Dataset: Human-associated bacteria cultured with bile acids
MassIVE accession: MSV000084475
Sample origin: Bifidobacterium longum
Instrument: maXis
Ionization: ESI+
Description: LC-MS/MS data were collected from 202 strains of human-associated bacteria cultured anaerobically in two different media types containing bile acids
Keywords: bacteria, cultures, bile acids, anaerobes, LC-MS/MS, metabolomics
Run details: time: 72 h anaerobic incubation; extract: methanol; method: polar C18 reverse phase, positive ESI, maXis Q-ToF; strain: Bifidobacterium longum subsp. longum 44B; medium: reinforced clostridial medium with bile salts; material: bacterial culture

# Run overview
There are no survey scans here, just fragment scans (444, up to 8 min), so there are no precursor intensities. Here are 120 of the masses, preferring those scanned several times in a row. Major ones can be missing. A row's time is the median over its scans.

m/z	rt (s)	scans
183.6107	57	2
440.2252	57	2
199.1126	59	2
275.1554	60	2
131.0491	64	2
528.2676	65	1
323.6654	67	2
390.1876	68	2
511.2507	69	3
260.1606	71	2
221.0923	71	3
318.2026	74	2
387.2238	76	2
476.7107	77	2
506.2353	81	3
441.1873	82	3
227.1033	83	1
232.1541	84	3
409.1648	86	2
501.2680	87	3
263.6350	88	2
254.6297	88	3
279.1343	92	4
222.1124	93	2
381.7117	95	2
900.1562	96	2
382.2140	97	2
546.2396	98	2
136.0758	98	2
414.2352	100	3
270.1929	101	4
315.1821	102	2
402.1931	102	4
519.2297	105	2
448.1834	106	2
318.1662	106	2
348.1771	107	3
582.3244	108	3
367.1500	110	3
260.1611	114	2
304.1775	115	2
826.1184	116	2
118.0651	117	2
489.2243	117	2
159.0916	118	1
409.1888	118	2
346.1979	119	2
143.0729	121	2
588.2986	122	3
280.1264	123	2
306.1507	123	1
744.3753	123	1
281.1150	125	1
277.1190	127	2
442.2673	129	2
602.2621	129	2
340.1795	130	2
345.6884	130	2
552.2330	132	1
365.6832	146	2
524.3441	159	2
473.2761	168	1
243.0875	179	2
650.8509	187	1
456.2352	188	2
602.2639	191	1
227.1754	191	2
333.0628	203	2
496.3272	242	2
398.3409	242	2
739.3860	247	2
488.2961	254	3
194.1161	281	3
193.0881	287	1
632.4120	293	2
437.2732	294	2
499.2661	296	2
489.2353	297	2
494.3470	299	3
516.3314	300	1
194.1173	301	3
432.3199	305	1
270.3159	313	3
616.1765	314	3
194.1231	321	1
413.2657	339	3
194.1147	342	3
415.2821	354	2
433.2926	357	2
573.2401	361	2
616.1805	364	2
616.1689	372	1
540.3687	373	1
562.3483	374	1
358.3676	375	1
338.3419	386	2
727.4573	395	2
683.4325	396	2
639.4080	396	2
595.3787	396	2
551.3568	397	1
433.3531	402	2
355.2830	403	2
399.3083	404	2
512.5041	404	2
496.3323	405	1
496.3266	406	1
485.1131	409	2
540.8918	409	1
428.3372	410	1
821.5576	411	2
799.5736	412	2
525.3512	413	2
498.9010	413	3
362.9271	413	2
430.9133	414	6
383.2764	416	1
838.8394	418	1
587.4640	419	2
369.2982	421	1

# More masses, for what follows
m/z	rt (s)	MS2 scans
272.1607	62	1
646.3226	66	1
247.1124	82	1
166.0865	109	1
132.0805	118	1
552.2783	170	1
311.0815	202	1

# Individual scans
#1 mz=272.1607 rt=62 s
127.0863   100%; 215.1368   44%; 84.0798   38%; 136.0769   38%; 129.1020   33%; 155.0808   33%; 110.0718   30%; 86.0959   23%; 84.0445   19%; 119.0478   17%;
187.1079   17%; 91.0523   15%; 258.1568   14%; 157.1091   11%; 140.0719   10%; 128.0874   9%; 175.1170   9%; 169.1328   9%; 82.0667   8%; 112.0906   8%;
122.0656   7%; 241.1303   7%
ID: Tentatively Gly-Pro-Val, CC(C)C(NC(=O)C1CCCN1C(=O)CN)C(=O)O or a related isomer (C12H21N3O4, [M+H]+).
Assigned peaks: 84.0445: C4H6NO+; 86.0959: C5H12N+; 110.0718: C5H8N3+; 119.0478: C6H5N3+•; 127.0863: C6H11N2O+; 129.1020: C6H13N2O+; 136.0769: C8H10NO+; 155.0808: C7H11N2O2+; 187.1079: C8H15N2O3+

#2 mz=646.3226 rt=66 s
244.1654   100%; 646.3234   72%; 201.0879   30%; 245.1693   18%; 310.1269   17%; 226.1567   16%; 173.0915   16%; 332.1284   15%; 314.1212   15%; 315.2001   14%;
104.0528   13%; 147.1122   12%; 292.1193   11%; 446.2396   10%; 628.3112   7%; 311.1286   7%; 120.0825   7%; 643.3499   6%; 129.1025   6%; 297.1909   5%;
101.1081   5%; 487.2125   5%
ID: Tentatively CSCCC(NC(=O)C(C)NC(=O)C(N)CCC(=O)O)C(=O)NC(C)C(=O)N1CCCC1C(=O)NC(CCCCN)C(=O)O or a related isomer (C27H47N7O9S, [M+H]+). Class: Polypeptides.
Assigned peaks: 101.1081: C5H13N2+; 104.0528: C4H10NS+; 129.1025: C6H13N2O+; 147.1122: C6H15N2O2+; 173.0915: C7H13N2O3+; 244.1654: C11H22N3O3+; 487.2125: C22H35N2O8S+; 628.3112: C27H46N7O8S+; 646.3234: precursor

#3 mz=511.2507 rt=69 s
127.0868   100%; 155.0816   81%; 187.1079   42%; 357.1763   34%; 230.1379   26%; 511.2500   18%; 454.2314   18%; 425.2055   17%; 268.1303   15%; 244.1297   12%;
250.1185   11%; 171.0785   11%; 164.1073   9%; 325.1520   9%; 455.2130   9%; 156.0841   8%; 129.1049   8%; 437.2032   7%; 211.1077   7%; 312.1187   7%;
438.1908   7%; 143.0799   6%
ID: Tentatively CC(NC(=O)C1CCCN1C(=O)CNC(=O)C1CC(O)CN1C(=O)C1CCCN1C(=O)CN)C(=O)O or a related isomer (C22H34N6O8, [M+H]+).
Assigned peaks: 127.0868: C6H11N2O+; 155.0816: C7H11N2O2+; 164.1073: C10H14NO+; 171.0785: C10H9N3+•; 187.1079: C8H15N2O3+; 211.1077: C10H15N2O3+; 244.1297: C10H18N3O4+; 250.1185: C12H16N3O3+; 268.1303: C12H18N3O4+; 312.1187: C13H18N3O6+; 325.1520: C14H21N4O5+; 357.1763: C15H25N4O6+; 437.2032: C20H29N4O7+; 454.2314: C20H32N5O7+; 455.2130: C20H31N4O8+; 511.2500: precursor

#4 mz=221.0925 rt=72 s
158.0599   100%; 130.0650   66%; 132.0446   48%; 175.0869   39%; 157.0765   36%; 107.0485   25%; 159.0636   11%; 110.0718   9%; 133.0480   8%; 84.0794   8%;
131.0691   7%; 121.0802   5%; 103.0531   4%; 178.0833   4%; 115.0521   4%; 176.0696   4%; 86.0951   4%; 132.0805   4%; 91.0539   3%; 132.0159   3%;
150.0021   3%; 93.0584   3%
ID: C11H13N2O3+; most likely C11H12N2O3 as [M+H]+. No structure assigned.
Structure candidates for C11H12N2O3 [M+H]+, most likely first: Oxindolylalanine, NC(CC1C(=O)Nc2ccccc21)C(=O)O, p=39%; 2-amino-3-(3-hydroxyindol-3-yl)propanoic acid, NC(CC1(O)C=Nc2ccccc21)C(=O)O, p=5%; 2-(3-amino-2-oxo-3,4-dihydro-1H-quinolin-4-yl)acetic acid, NC1C(=O)Nc2ccccc2C1CC(=O)O, p=4%; NC1CC2(O)C(O)c3ccccc3N2C1=O (in silico), p=3%; other, p=49%
Assigned peaks: 107.0485: C7H7O+; 130.0650: C9H8N+; 132.0446: C8H6NO+; 157.0765: C10H9N2+; 158.0599: C10H8NO+; 175.0869: C10H11N2O+

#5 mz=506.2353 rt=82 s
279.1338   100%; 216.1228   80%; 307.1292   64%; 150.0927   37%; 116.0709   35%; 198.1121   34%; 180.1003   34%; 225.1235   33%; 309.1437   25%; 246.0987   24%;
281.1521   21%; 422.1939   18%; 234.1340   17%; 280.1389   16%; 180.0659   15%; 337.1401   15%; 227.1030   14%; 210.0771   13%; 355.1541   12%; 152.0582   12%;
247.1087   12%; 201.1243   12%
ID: C21H36N3O11+; most likely C21H35N3O11 as [M+H]+. No structure assigned.
Structure candidates for C21H35N3O11 [M+H]+, most likely first: CC(C)C(NCC(=O)C(O)C(O)C(O)CO)C(=O)NC(CCC(=O)O)C(=O)N1CCCC1C(=O)O (in silico), p=13%; other, p=87%
Assigned peaks: 116.0709: C5H10NO2+; 152.0582: C7H8N2O2+•; 180.0659: C9H10NO3+; 198.1121: C10H16NO3+; 201.1243: C9H17N2O3+; 210.0771: C10H12NO4+; 216.1228: C10H18NO4+; 225.1235: C11H17N2O3+; 227.1030: C10H15N2O4+; 234.1340: C10H20NO5+; 246.0987: C10H16NO6+; 247.1087: C13H15N2O3+; 279.1338: C14H19N2O4+; 309.1437: C15H21N2O5+; 355.1541: C19H21N3O4+•; 422.1939: C20H28N3O7+

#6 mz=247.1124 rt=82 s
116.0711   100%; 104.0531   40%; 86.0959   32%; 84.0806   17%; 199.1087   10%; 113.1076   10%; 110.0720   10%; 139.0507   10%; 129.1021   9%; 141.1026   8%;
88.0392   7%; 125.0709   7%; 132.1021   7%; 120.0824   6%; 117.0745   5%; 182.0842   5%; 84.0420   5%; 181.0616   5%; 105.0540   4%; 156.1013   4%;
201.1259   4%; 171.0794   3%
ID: Tentatively Methionylproline, CSCCC(N)C(=O)N1CCCC1C(=O)O or a related isomer (C10H18N2O3S, [M+H]+). This scan alone may not settle the call.
Assigned peaks: 84.0806: C5H10N+; 86.0959: C5H12N+; 88.0392: C3H6NO2+; 104.0531: C4H10NS+; 113.1076: C6H13N2+; 116.0711: C5H10NO2+; 125.0709: C6H9N2O+; 129.1021: C6H13N2O+; 132.1021: C6H14NO2+; 139.0507: C6H7N2O2+; 141.1026: C7H13N2O+; 182.0842: C6H16NO3S+; 199.1087: C9H15N2O3+

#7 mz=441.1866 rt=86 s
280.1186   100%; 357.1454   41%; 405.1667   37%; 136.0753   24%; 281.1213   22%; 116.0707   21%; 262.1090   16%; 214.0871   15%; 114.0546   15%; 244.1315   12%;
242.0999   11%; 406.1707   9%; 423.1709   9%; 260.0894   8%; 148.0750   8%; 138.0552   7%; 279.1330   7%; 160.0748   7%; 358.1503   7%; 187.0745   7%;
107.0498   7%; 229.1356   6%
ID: C20H29N2O9+; most likely C20H28N2O9 as [M+H]+. No structure assigned.
Structure candidates for C20H28N2O9 [M+H]+, most likely first: O=C(CNC(Cc1ccc(O)cc1)C(=O)N1CCCC1C(=O)O)C(O)C(O)C(O)CO (in silico), p=7%; O=C(O)C1CCCN1C(=O)C(Cc1ccc(O)cc1)NCC1(O)OC(CO)C(O)C1O (in silico), p=6%; other, p=87%
Assigned peaks: 107.0498: C7H7O+; 114.0546: C5H8NO2+; 116.0707: C5H10NO2+; 136.0753: C8H10NO+; 138.0552: C7H8NO2+; 214.0871: C13H12NO2+; 262.1090: C14H16NO4+; 279.1330: C14H19N2O4+; 280.1186: C14H18NO5+; 357.1454: C19H21N2O5+; 405.1667: C20H25N2O7+

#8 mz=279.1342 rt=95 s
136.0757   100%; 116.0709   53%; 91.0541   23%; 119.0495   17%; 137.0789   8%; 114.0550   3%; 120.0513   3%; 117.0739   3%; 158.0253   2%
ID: Putatively tyrosyl-proline (C14H18N2O4, [M+H]+): NC(Cc1ccc(O)cc1)C(=O)N1CCCC1C(=O)O.
Assigned peaks: 91.0541: C7H7+ benzyl/tropylium; 114.0550: C5H8NO2+ (piece *N1CCCC1C(=O)O); 116.0709: C5H10NO2+ (piece *N1CCCC1C(=O)O); 119.0495: C8H7O+; 136.0757: C8H10NO+ tyrosine immonium

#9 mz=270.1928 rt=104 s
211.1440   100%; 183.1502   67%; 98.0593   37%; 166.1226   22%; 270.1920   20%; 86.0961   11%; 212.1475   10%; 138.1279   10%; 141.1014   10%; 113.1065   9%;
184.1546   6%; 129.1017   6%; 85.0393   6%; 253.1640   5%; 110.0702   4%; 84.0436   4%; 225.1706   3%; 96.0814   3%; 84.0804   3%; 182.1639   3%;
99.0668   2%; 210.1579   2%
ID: C12H24N5O2+; most likely C12H23N5O2 as [M+H]+. No structure assigned. Class: Carboxylic acids and derivatives.
Structure candidates for C12H23N5O2 [M+H]+, most likely first: cyclo(L-Leu-Arg), CC(C)CC1NC(=O)C(CCCNC(=N)N)NC1=O, p=44%; CCC(C)C1NC(=O)C(CCCNC(=N)N)NC1=O (in silico), p=7%; other, p=49%
Assigned peaks: 85.0393: C3H5N2O+; 86.0961: C5H12N+; 129.1017: C6H13N2O+; 138.1279: C9H16N+; 166.1226: C10H16NO+; 183.1502: C10H19N2O+; 211.1440: C11H19N2O2+; 270.1920: precursor

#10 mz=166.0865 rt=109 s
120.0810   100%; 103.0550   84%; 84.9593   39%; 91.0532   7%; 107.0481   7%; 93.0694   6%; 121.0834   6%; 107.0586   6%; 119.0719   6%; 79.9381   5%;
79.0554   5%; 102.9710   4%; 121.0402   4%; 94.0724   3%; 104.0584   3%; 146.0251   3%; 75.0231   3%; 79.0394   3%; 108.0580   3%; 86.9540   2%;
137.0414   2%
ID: Likely Phenylalanine, NC(Cc1ccccc1)C(=O)O (C9H11NO2, [M+H]+).
Structure candidates for C9H11NO2 [M+H]+, most likely first: Phenylalanine, NC(Cc1ccccc1)C(=O)O, p=87%; other, p=13%
Assigned peaks: 79.0554: C6H7+ (piece *c1ccccc1); 93.0694: C7H9+ (piece *Cc1ccccc1); 103.0550: C8H7+; 120.0810: C8H10N+ phenylalanine immonium

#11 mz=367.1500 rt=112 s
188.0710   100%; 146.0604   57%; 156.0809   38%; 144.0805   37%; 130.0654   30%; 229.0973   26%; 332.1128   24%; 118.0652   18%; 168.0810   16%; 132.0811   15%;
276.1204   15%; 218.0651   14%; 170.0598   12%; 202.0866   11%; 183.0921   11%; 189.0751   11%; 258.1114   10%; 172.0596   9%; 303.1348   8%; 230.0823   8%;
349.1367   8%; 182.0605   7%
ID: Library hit: 1-beta-D-Glucopyranosyl-L-tryptophan; C17H22N2O7; [M+H]+; c1(CC(N)C(=O)O)cn(C2OC(CO)C(O)C(O)C2O)c2ccccc12. Class: Nucleoside and nucleotide analogues.
Assigned peaks: 118.0652: C8H8N+; 130.0654: C9H8N+ indolylmethyl (quinolinium); 132.0811: C9H10N+; 144.0805: C10H10N+; 146.0604: C9H8NO+; 156.0809: C11H10N+; 168.0810: C12H10N+; 170.0598: C11H8NO+; 182.0605: C12H8NO+; 183.0921: C12H11N2+; 188.0710: C11H10NO2+; 202.0866: C12H12NO2+; 218.0651: C8H12NO6+; 229.0973: C13H13N2O2+; 230.0823: C13H12NO3+; 258.1114: C12H18O6+•; 303.1348: C16H19N2O4+; 332.1128: C17H18NO6+

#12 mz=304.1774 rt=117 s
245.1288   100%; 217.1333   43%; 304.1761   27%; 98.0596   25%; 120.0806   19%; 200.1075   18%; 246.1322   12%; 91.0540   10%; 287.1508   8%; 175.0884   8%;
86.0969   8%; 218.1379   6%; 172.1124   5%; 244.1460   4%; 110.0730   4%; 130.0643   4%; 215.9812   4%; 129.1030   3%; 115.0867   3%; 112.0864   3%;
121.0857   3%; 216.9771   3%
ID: [M+H]+ of C15H21N5O2; probably N=C(N)NCCCC1NC(=O)C(Cc2ccccc2)NC1=O or a near isomer.
Assigned peaks: 86.0969: C5H12N+; 91.0540: C7H7+; 98.0596: C5H8NO+; 120.0806: C8H10N+; 172.1124: C12H14N+; 200.1075: C13H14NO+; 217.1333: C13H17N2O+; 245.1288: C14H17N2O2+; 287.1508: C15H19N4O2+; 304.1761: precursor

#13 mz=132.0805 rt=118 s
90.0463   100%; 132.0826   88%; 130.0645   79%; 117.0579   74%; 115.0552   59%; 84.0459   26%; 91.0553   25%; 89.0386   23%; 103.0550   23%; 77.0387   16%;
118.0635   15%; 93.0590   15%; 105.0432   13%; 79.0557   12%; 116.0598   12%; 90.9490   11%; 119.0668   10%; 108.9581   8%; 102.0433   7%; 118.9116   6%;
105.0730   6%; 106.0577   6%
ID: Tentative: Methyl indole (C9H9N, [M+H]+), Cc1cc2ccccc2[nH]1, or a close isomer. Could also be 3-metylindole (Cc1c[nH]c2ccccc12).
Assigned peaks: 77.0387: C6H5+; 89.0386: C7H5+; 90.0463: C7H6+•; 103.0550: C8H7+; 115.0552: C9H7+; 117.0579: C8H7N+•; 132.0826: precursor

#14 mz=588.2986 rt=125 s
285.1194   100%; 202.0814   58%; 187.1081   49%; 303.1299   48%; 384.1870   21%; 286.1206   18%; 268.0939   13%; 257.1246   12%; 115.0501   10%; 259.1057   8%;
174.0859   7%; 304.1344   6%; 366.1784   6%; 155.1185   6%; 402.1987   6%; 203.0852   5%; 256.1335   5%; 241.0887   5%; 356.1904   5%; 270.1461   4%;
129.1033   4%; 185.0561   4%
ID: C24H42N7O10+; most likely C24H41N7O10 as [M+H]+. No structure assigned. Class: Carboxylic acids and derivatives.
Assigned peaks: 115.0501: C4H7N2O2+; 129.1033: C6H13N2O+; 155.1185: C8H15N2O+; 185.0561: C7H9N2O4+; 187.1081: C8H15N2O3+; 256.1335: C16H18NO2+; 402.1987: C16H28N5O7+

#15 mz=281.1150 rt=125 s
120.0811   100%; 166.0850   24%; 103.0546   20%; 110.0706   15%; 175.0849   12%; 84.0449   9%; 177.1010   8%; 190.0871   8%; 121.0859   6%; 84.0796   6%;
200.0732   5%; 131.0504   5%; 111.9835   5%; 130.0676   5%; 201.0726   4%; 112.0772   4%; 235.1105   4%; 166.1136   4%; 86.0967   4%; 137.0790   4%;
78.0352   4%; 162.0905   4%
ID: [M+H]+ of C13H16N2O5; probably Asp-Phe, NC(CC(=O)O)C(=O)NC(Cc1ccccc1)C(=O)O or a near isomer. This scan alone may not settle the call.
Structure candidates for C13H16N2O5 [M+H]+, most likely first: Asp-Phe, NC(CC(=O)O)C(=O)NC(Cc1ccccc1)C(=O)O, p=45%; H-phe-asp-oh, NC(Cc1ccccc1)C(=O)NC(CC(=O)O)C(=O)O, p=13%; other, p=42%
Assigned peaks: 84.0449: C4H6NO+; 86.0967: C5H12N+; 103.0546: C8H7+; 120.0811: C8H10N+; 190.0871: C11H12NO2+

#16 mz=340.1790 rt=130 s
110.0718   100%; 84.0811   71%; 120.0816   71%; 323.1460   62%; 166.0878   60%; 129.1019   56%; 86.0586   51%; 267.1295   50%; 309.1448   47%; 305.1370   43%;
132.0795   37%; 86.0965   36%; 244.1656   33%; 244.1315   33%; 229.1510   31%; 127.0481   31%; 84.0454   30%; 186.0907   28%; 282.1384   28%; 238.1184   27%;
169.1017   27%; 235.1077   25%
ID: Tentatively Alogliptin, Cn1c(=O)cc(N2CCCC(N)C2)n(Cc2ccccc2C#N)c1=O or a related isomer (C18H21N5O2, [M+H]+). This scan alone may not settle the call.
Structure candidates for C18H21N5O2 [M+H]+, most likely first: Alogliptin, Cn1c(=O)cc(N2CCCC(N)C2)n(Cc2ccccc2C#N)c1=O, p=35%; other, p=65%
Assigned peaks: 84.0454: C4H6NO+; 84.0811: C5H10N+; 86.0965: C5H12N+; 110.0718: C5H8N3+; 120.0816: C8H10N+; 129.1019: C6H13N2O+; 169.1017: C13H13+; 235.1077: C10H13N5O2+•; 244.1315: C13H16N4O+•; 282.1384: C17H18N2O2+•

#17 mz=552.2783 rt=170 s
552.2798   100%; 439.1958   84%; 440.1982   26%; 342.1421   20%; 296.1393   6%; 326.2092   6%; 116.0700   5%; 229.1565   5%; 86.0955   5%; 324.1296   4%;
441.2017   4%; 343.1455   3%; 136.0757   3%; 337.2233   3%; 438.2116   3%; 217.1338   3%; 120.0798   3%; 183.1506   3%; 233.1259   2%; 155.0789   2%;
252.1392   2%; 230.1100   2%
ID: Tentatively CCC(C)C(NC(=O)C1CCCN1C(=O)C(Cc1ccccc1)NC(=O)C1CCCN1C(=O)CN)C(=O)O or a related isomer (C27H39N5O6, [M+Na]+).
Structure candidates for C27H39N5O6 [M+Na]+, most likely first: CCC(C)C(NC(=O)C1CCCN1C(=O)C(Cc1ccccc1)NC(=O)C1CCCN1C(=O)CN)C(=O)O, p=11%; CC(C)CC(NC(=O)C1CCCN1C(=O)C(Cc1ccccc1)NC(=O)C1CCCN1C(=O)CN)C(=O)O, p=5%; other, p=84%
Assigned peaks: 116.0700: C5H10NO2+; 136.0757: C8H10NO+; 552.2798: precursor

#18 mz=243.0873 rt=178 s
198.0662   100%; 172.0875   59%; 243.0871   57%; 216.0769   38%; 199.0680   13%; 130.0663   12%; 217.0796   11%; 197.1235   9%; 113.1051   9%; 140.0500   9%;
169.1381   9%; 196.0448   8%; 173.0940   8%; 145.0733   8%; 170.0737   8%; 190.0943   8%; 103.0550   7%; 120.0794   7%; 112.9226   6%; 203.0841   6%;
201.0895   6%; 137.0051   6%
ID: [M+H]+ of C12H10N4O2. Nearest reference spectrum lumichrome, Cc1cc2nc3[nH]c(=O)[nH]c(=O)c3nc2cc1C; the fit is partial, so an isomer is as likely. (Pteridines and derivatives).
Assigned peaks: 103.0550: C8H7+; 130.0663: C9H8N+; 172.0875: C10H10N3+; 198.0662: C11H8N3O+; 216.0769: C11H10N3O2+; 243.0871: precursor

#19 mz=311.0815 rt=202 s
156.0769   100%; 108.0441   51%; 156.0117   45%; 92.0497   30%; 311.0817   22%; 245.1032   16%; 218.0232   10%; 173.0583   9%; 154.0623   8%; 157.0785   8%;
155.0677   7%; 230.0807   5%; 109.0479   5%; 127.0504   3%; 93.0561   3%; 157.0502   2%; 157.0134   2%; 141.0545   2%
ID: [M+H]+, C12H14N4O4S, COc1cc(NS(=O)(=O)c2ccc(N)cc2)nc(OC)n1, Sulfadimethoxine [level 2] The spectrum does not separate it from Sulfadoxine (COc1ncnc(NS(=O)(=O)c2ccc(N)cc2)c1OC).
Assigned peaks: 92.0497: C6H6N+; 108.0441: C6H6NO+; 127.0504: C5H7N2O2+; 141.0545: C7H9O3+; 154.0623: C6H8N3O2+; 156.0117: C6H6NO2S+; 156.0769: C6H10N3O2+; 218.0232: C6H8N3O4S+; 245.1032: C12H13N4O2+; 311.0817: precursor

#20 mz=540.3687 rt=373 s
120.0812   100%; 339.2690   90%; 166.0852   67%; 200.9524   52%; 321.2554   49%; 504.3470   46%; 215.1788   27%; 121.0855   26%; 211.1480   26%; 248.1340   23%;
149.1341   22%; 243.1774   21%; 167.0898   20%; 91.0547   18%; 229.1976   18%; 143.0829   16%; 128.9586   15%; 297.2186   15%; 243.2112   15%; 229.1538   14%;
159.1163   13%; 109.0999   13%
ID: Tentatively Phe-DCA, CC(CCC(=O)NC(Cc1ccccc1)C(=O)O)C1CCC2C3CCC4CC(O)CCC4(C)C3CC(O)C12C or a related isomer (C33H49NO5, [M+H]+).

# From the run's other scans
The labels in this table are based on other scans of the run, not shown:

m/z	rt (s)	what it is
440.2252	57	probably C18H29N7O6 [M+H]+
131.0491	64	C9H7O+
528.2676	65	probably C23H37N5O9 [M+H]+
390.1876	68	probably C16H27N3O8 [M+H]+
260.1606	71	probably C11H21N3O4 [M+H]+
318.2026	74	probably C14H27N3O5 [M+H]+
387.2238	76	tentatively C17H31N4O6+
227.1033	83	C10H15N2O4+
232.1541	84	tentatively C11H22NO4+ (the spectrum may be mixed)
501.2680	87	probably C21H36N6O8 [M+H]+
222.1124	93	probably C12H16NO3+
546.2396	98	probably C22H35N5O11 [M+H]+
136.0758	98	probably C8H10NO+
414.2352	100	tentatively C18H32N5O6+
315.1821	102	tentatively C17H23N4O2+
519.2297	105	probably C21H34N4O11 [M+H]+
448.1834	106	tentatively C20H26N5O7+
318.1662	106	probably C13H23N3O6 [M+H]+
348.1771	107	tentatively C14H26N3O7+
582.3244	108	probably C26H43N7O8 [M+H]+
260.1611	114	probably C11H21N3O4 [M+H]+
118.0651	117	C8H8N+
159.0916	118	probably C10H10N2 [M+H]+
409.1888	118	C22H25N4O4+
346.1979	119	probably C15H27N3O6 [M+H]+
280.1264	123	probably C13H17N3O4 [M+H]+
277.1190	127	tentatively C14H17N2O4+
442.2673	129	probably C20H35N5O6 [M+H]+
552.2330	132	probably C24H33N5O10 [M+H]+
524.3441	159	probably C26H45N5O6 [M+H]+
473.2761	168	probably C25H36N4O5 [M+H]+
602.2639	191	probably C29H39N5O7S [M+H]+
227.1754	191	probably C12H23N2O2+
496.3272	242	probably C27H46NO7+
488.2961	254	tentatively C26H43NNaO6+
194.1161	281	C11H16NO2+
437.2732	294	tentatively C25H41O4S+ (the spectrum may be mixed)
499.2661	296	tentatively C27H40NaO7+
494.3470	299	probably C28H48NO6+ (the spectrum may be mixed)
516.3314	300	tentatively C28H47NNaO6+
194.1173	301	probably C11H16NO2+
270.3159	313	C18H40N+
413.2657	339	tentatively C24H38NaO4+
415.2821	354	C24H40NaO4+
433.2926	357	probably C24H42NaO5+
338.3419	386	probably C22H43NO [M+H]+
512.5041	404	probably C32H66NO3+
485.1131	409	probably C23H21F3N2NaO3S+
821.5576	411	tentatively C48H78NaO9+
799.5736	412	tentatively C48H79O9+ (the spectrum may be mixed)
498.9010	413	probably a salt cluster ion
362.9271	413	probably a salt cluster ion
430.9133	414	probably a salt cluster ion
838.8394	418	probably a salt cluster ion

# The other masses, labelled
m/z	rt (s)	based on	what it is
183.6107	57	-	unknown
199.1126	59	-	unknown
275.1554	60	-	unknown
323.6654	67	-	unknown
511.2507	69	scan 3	tentatively CC(NC(=O)C1CCCN1C(=O)CNC(=O)C1CC(O)CN1C(=O)C1CCCN1C(=O)CN)C(=O)O or an isomer, C22H34N6O8 [M+H]+
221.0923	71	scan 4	probably C11H12N2O3 [M+H]+
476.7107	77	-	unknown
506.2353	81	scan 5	probably C21H35N3O11 [M+H]+
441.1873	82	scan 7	probably C20H28N2O9 [M+H]+
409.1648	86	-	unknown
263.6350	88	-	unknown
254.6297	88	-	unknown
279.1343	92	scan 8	putatively tyrosyl-proline, C14H18N2O4 [M+H]+
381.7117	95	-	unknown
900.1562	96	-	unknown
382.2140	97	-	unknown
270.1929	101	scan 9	probably C12H23N5O2 [M+H]+
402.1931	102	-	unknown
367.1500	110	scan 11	putatively 1-beta-D-Glucopyranosyl-L-tryptophan, C17H22N2O7 [M+H]+
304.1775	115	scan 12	likely N=C(N)NCCCC1NC(=O)C(Cc2ccccc2)NC1=O or an isomer, C15H21N5O2 [M+H]+
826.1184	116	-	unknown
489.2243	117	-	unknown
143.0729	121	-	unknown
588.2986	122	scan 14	probably C24H41N7O10 [M+H]+
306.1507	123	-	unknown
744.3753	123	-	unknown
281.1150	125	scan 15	likely Asp-Phe or an isomer, C13H16N2O5 [M+H]+
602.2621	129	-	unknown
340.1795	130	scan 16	tentatively Alogliptin or an isomer, C18H21N5O2 [M+H]+
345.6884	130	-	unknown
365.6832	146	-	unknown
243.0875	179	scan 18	tentatively lumichrome or an isomer, C12H10N4O2 [M+H]+
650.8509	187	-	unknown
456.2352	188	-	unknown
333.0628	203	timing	probably [M+Na]+ of the molecule that gives 311.0815 (putatively Sulfadimethoxine or an isomer), often an added standard
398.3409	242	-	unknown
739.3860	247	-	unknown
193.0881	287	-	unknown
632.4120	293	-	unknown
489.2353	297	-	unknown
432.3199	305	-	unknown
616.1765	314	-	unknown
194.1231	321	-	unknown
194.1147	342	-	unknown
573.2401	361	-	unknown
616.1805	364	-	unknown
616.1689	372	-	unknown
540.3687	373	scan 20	tentatively Phe-DCA or an isomer, C33H49NO5 [M+H]+
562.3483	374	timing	probably [M+Na]+ of the molecule that gives 540.3687 (tentatively Phe-DCA or an isomer)
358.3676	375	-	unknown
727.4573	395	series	likely an ethoxylated polymer, one of a series 44.026 Da apart in neutral mass
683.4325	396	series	likely an ethoxylated polymer, one of a series 44.026 Da apart in neutral mass
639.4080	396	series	likely an ethoxylated polymer, one of a series 44.026 Da apart in neutral mass
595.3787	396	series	likely an ethoxylated polymer, one of a series 44.026 Da apart in neutral mass
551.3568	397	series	likely an ethoxylated polymer, one of a series 44.026 Da apart in neutral mass
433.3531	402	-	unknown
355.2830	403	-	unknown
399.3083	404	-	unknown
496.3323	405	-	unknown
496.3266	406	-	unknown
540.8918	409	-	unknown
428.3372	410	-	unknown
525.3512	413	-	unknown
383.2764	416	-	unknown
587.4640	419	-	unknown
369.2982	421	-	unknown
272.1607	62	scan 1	tentatively Gly-Pro-Val or an isomer, C12H21N3O4 [M+H]+
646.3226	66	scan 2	tentatively CSCCC(NC(=O)C(C)NC(=O)C(N)CCC(=O)O)C(=O)NC(C)C(=O)N1CCCC1C(=O)NC(CCCCN)C(=O)O or an isomer, C27H47N7O9S [M+H]+
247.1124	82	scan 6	tentatively Methionylproline or an isomer, C10H18N2O3S [M+H]+
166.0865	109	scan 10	likely Phenylalanine, C9H11NO2 [M+H]+
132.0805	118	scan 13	tentatively Methyl indole or an isomer, C9H9N [M+H]+
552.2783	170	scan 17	tentatively CCC(C)C(NC(=O)C1CCCN1C(=O)C(Cc1ccccc1)NC(=O)C1CCCN1C(=O)CN)C(=O)O or an isomer, C27H39N5O6 [M+Na]+
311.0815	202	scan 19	putatively Sulfadimethoxine or an isomer, C12H14N4O4S [M+H]+, often an added standard

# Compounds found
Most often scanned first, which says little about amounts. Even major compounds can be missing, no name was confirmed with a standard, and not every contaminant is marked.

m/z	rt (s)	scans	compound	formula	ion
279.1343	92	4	putatively tyrosyl-proline	C14H18N2O4	[M+H]+
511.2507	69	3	tentatively CC(NC(=O)C1CCCN1C(=O)CNC(=O)C1CC(O)CN1C(=O)C1CCCN1C(=O)CN)C(=O)O or an isomer	C22H34N6O8	[M+H]+
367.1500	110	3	putatively 1-beta-D-Glucopyranosyl-L-tryptophan	C17H22N2O7	[M+H]+
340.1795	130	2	tentatively Alogliptin or an isomer	C18H21N5O2	[M+H]+
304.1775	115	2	likely N=C(N)NCCCC1NC(=O)C(Cc2ccccc2)NC1=O or an isomer	C15H21N5O2	[M+H]+
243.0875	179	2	tentatively lumichrome or an isomer	C12H10N4O2	[M+H]+
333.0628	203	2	putatively Sulfadimethoxine or an isomer, often an added standard	C12H14N4O4S	probably [M+Na]+
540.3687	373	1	tentatively Phe-DCA or an isomer	C33H49NO5	[M+H]+
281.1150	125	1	likely Asp-Phe or an isomer	C13H16N2O5	[M+H]+
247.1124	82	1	tentatively Methionylproline or an isomer	C10H18N2O3S	[M+H]+
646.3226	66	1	tentatively CSCCC(NC(=O)C(C)NC(=O)C(N)CCC(=O)O)C(=O)NC(C)C(=O)N1CCCC1C(=O)NC(CCCCN)C(=O)O or an isomer	C27H47N7O9S	[M+H]+
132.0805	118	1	tentatively Methyl indole or an isomer	C9H9N	[M+H]+
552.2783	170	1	tentatively CCC(C)C(NC(=O)C1CCCN1C(=O)C(Cc1ccccc1)NC(=O)C1CCCN1C(=O)CN)C(=O)O or an isomer	C27H39N5O6	[M+Na]+
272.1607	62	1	tentatively Gly-Pro-Val or an isomer	C12H21N3O4	[M+H]+
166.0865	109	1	likely Phenylalanine	C9H11NO2	[M+H]+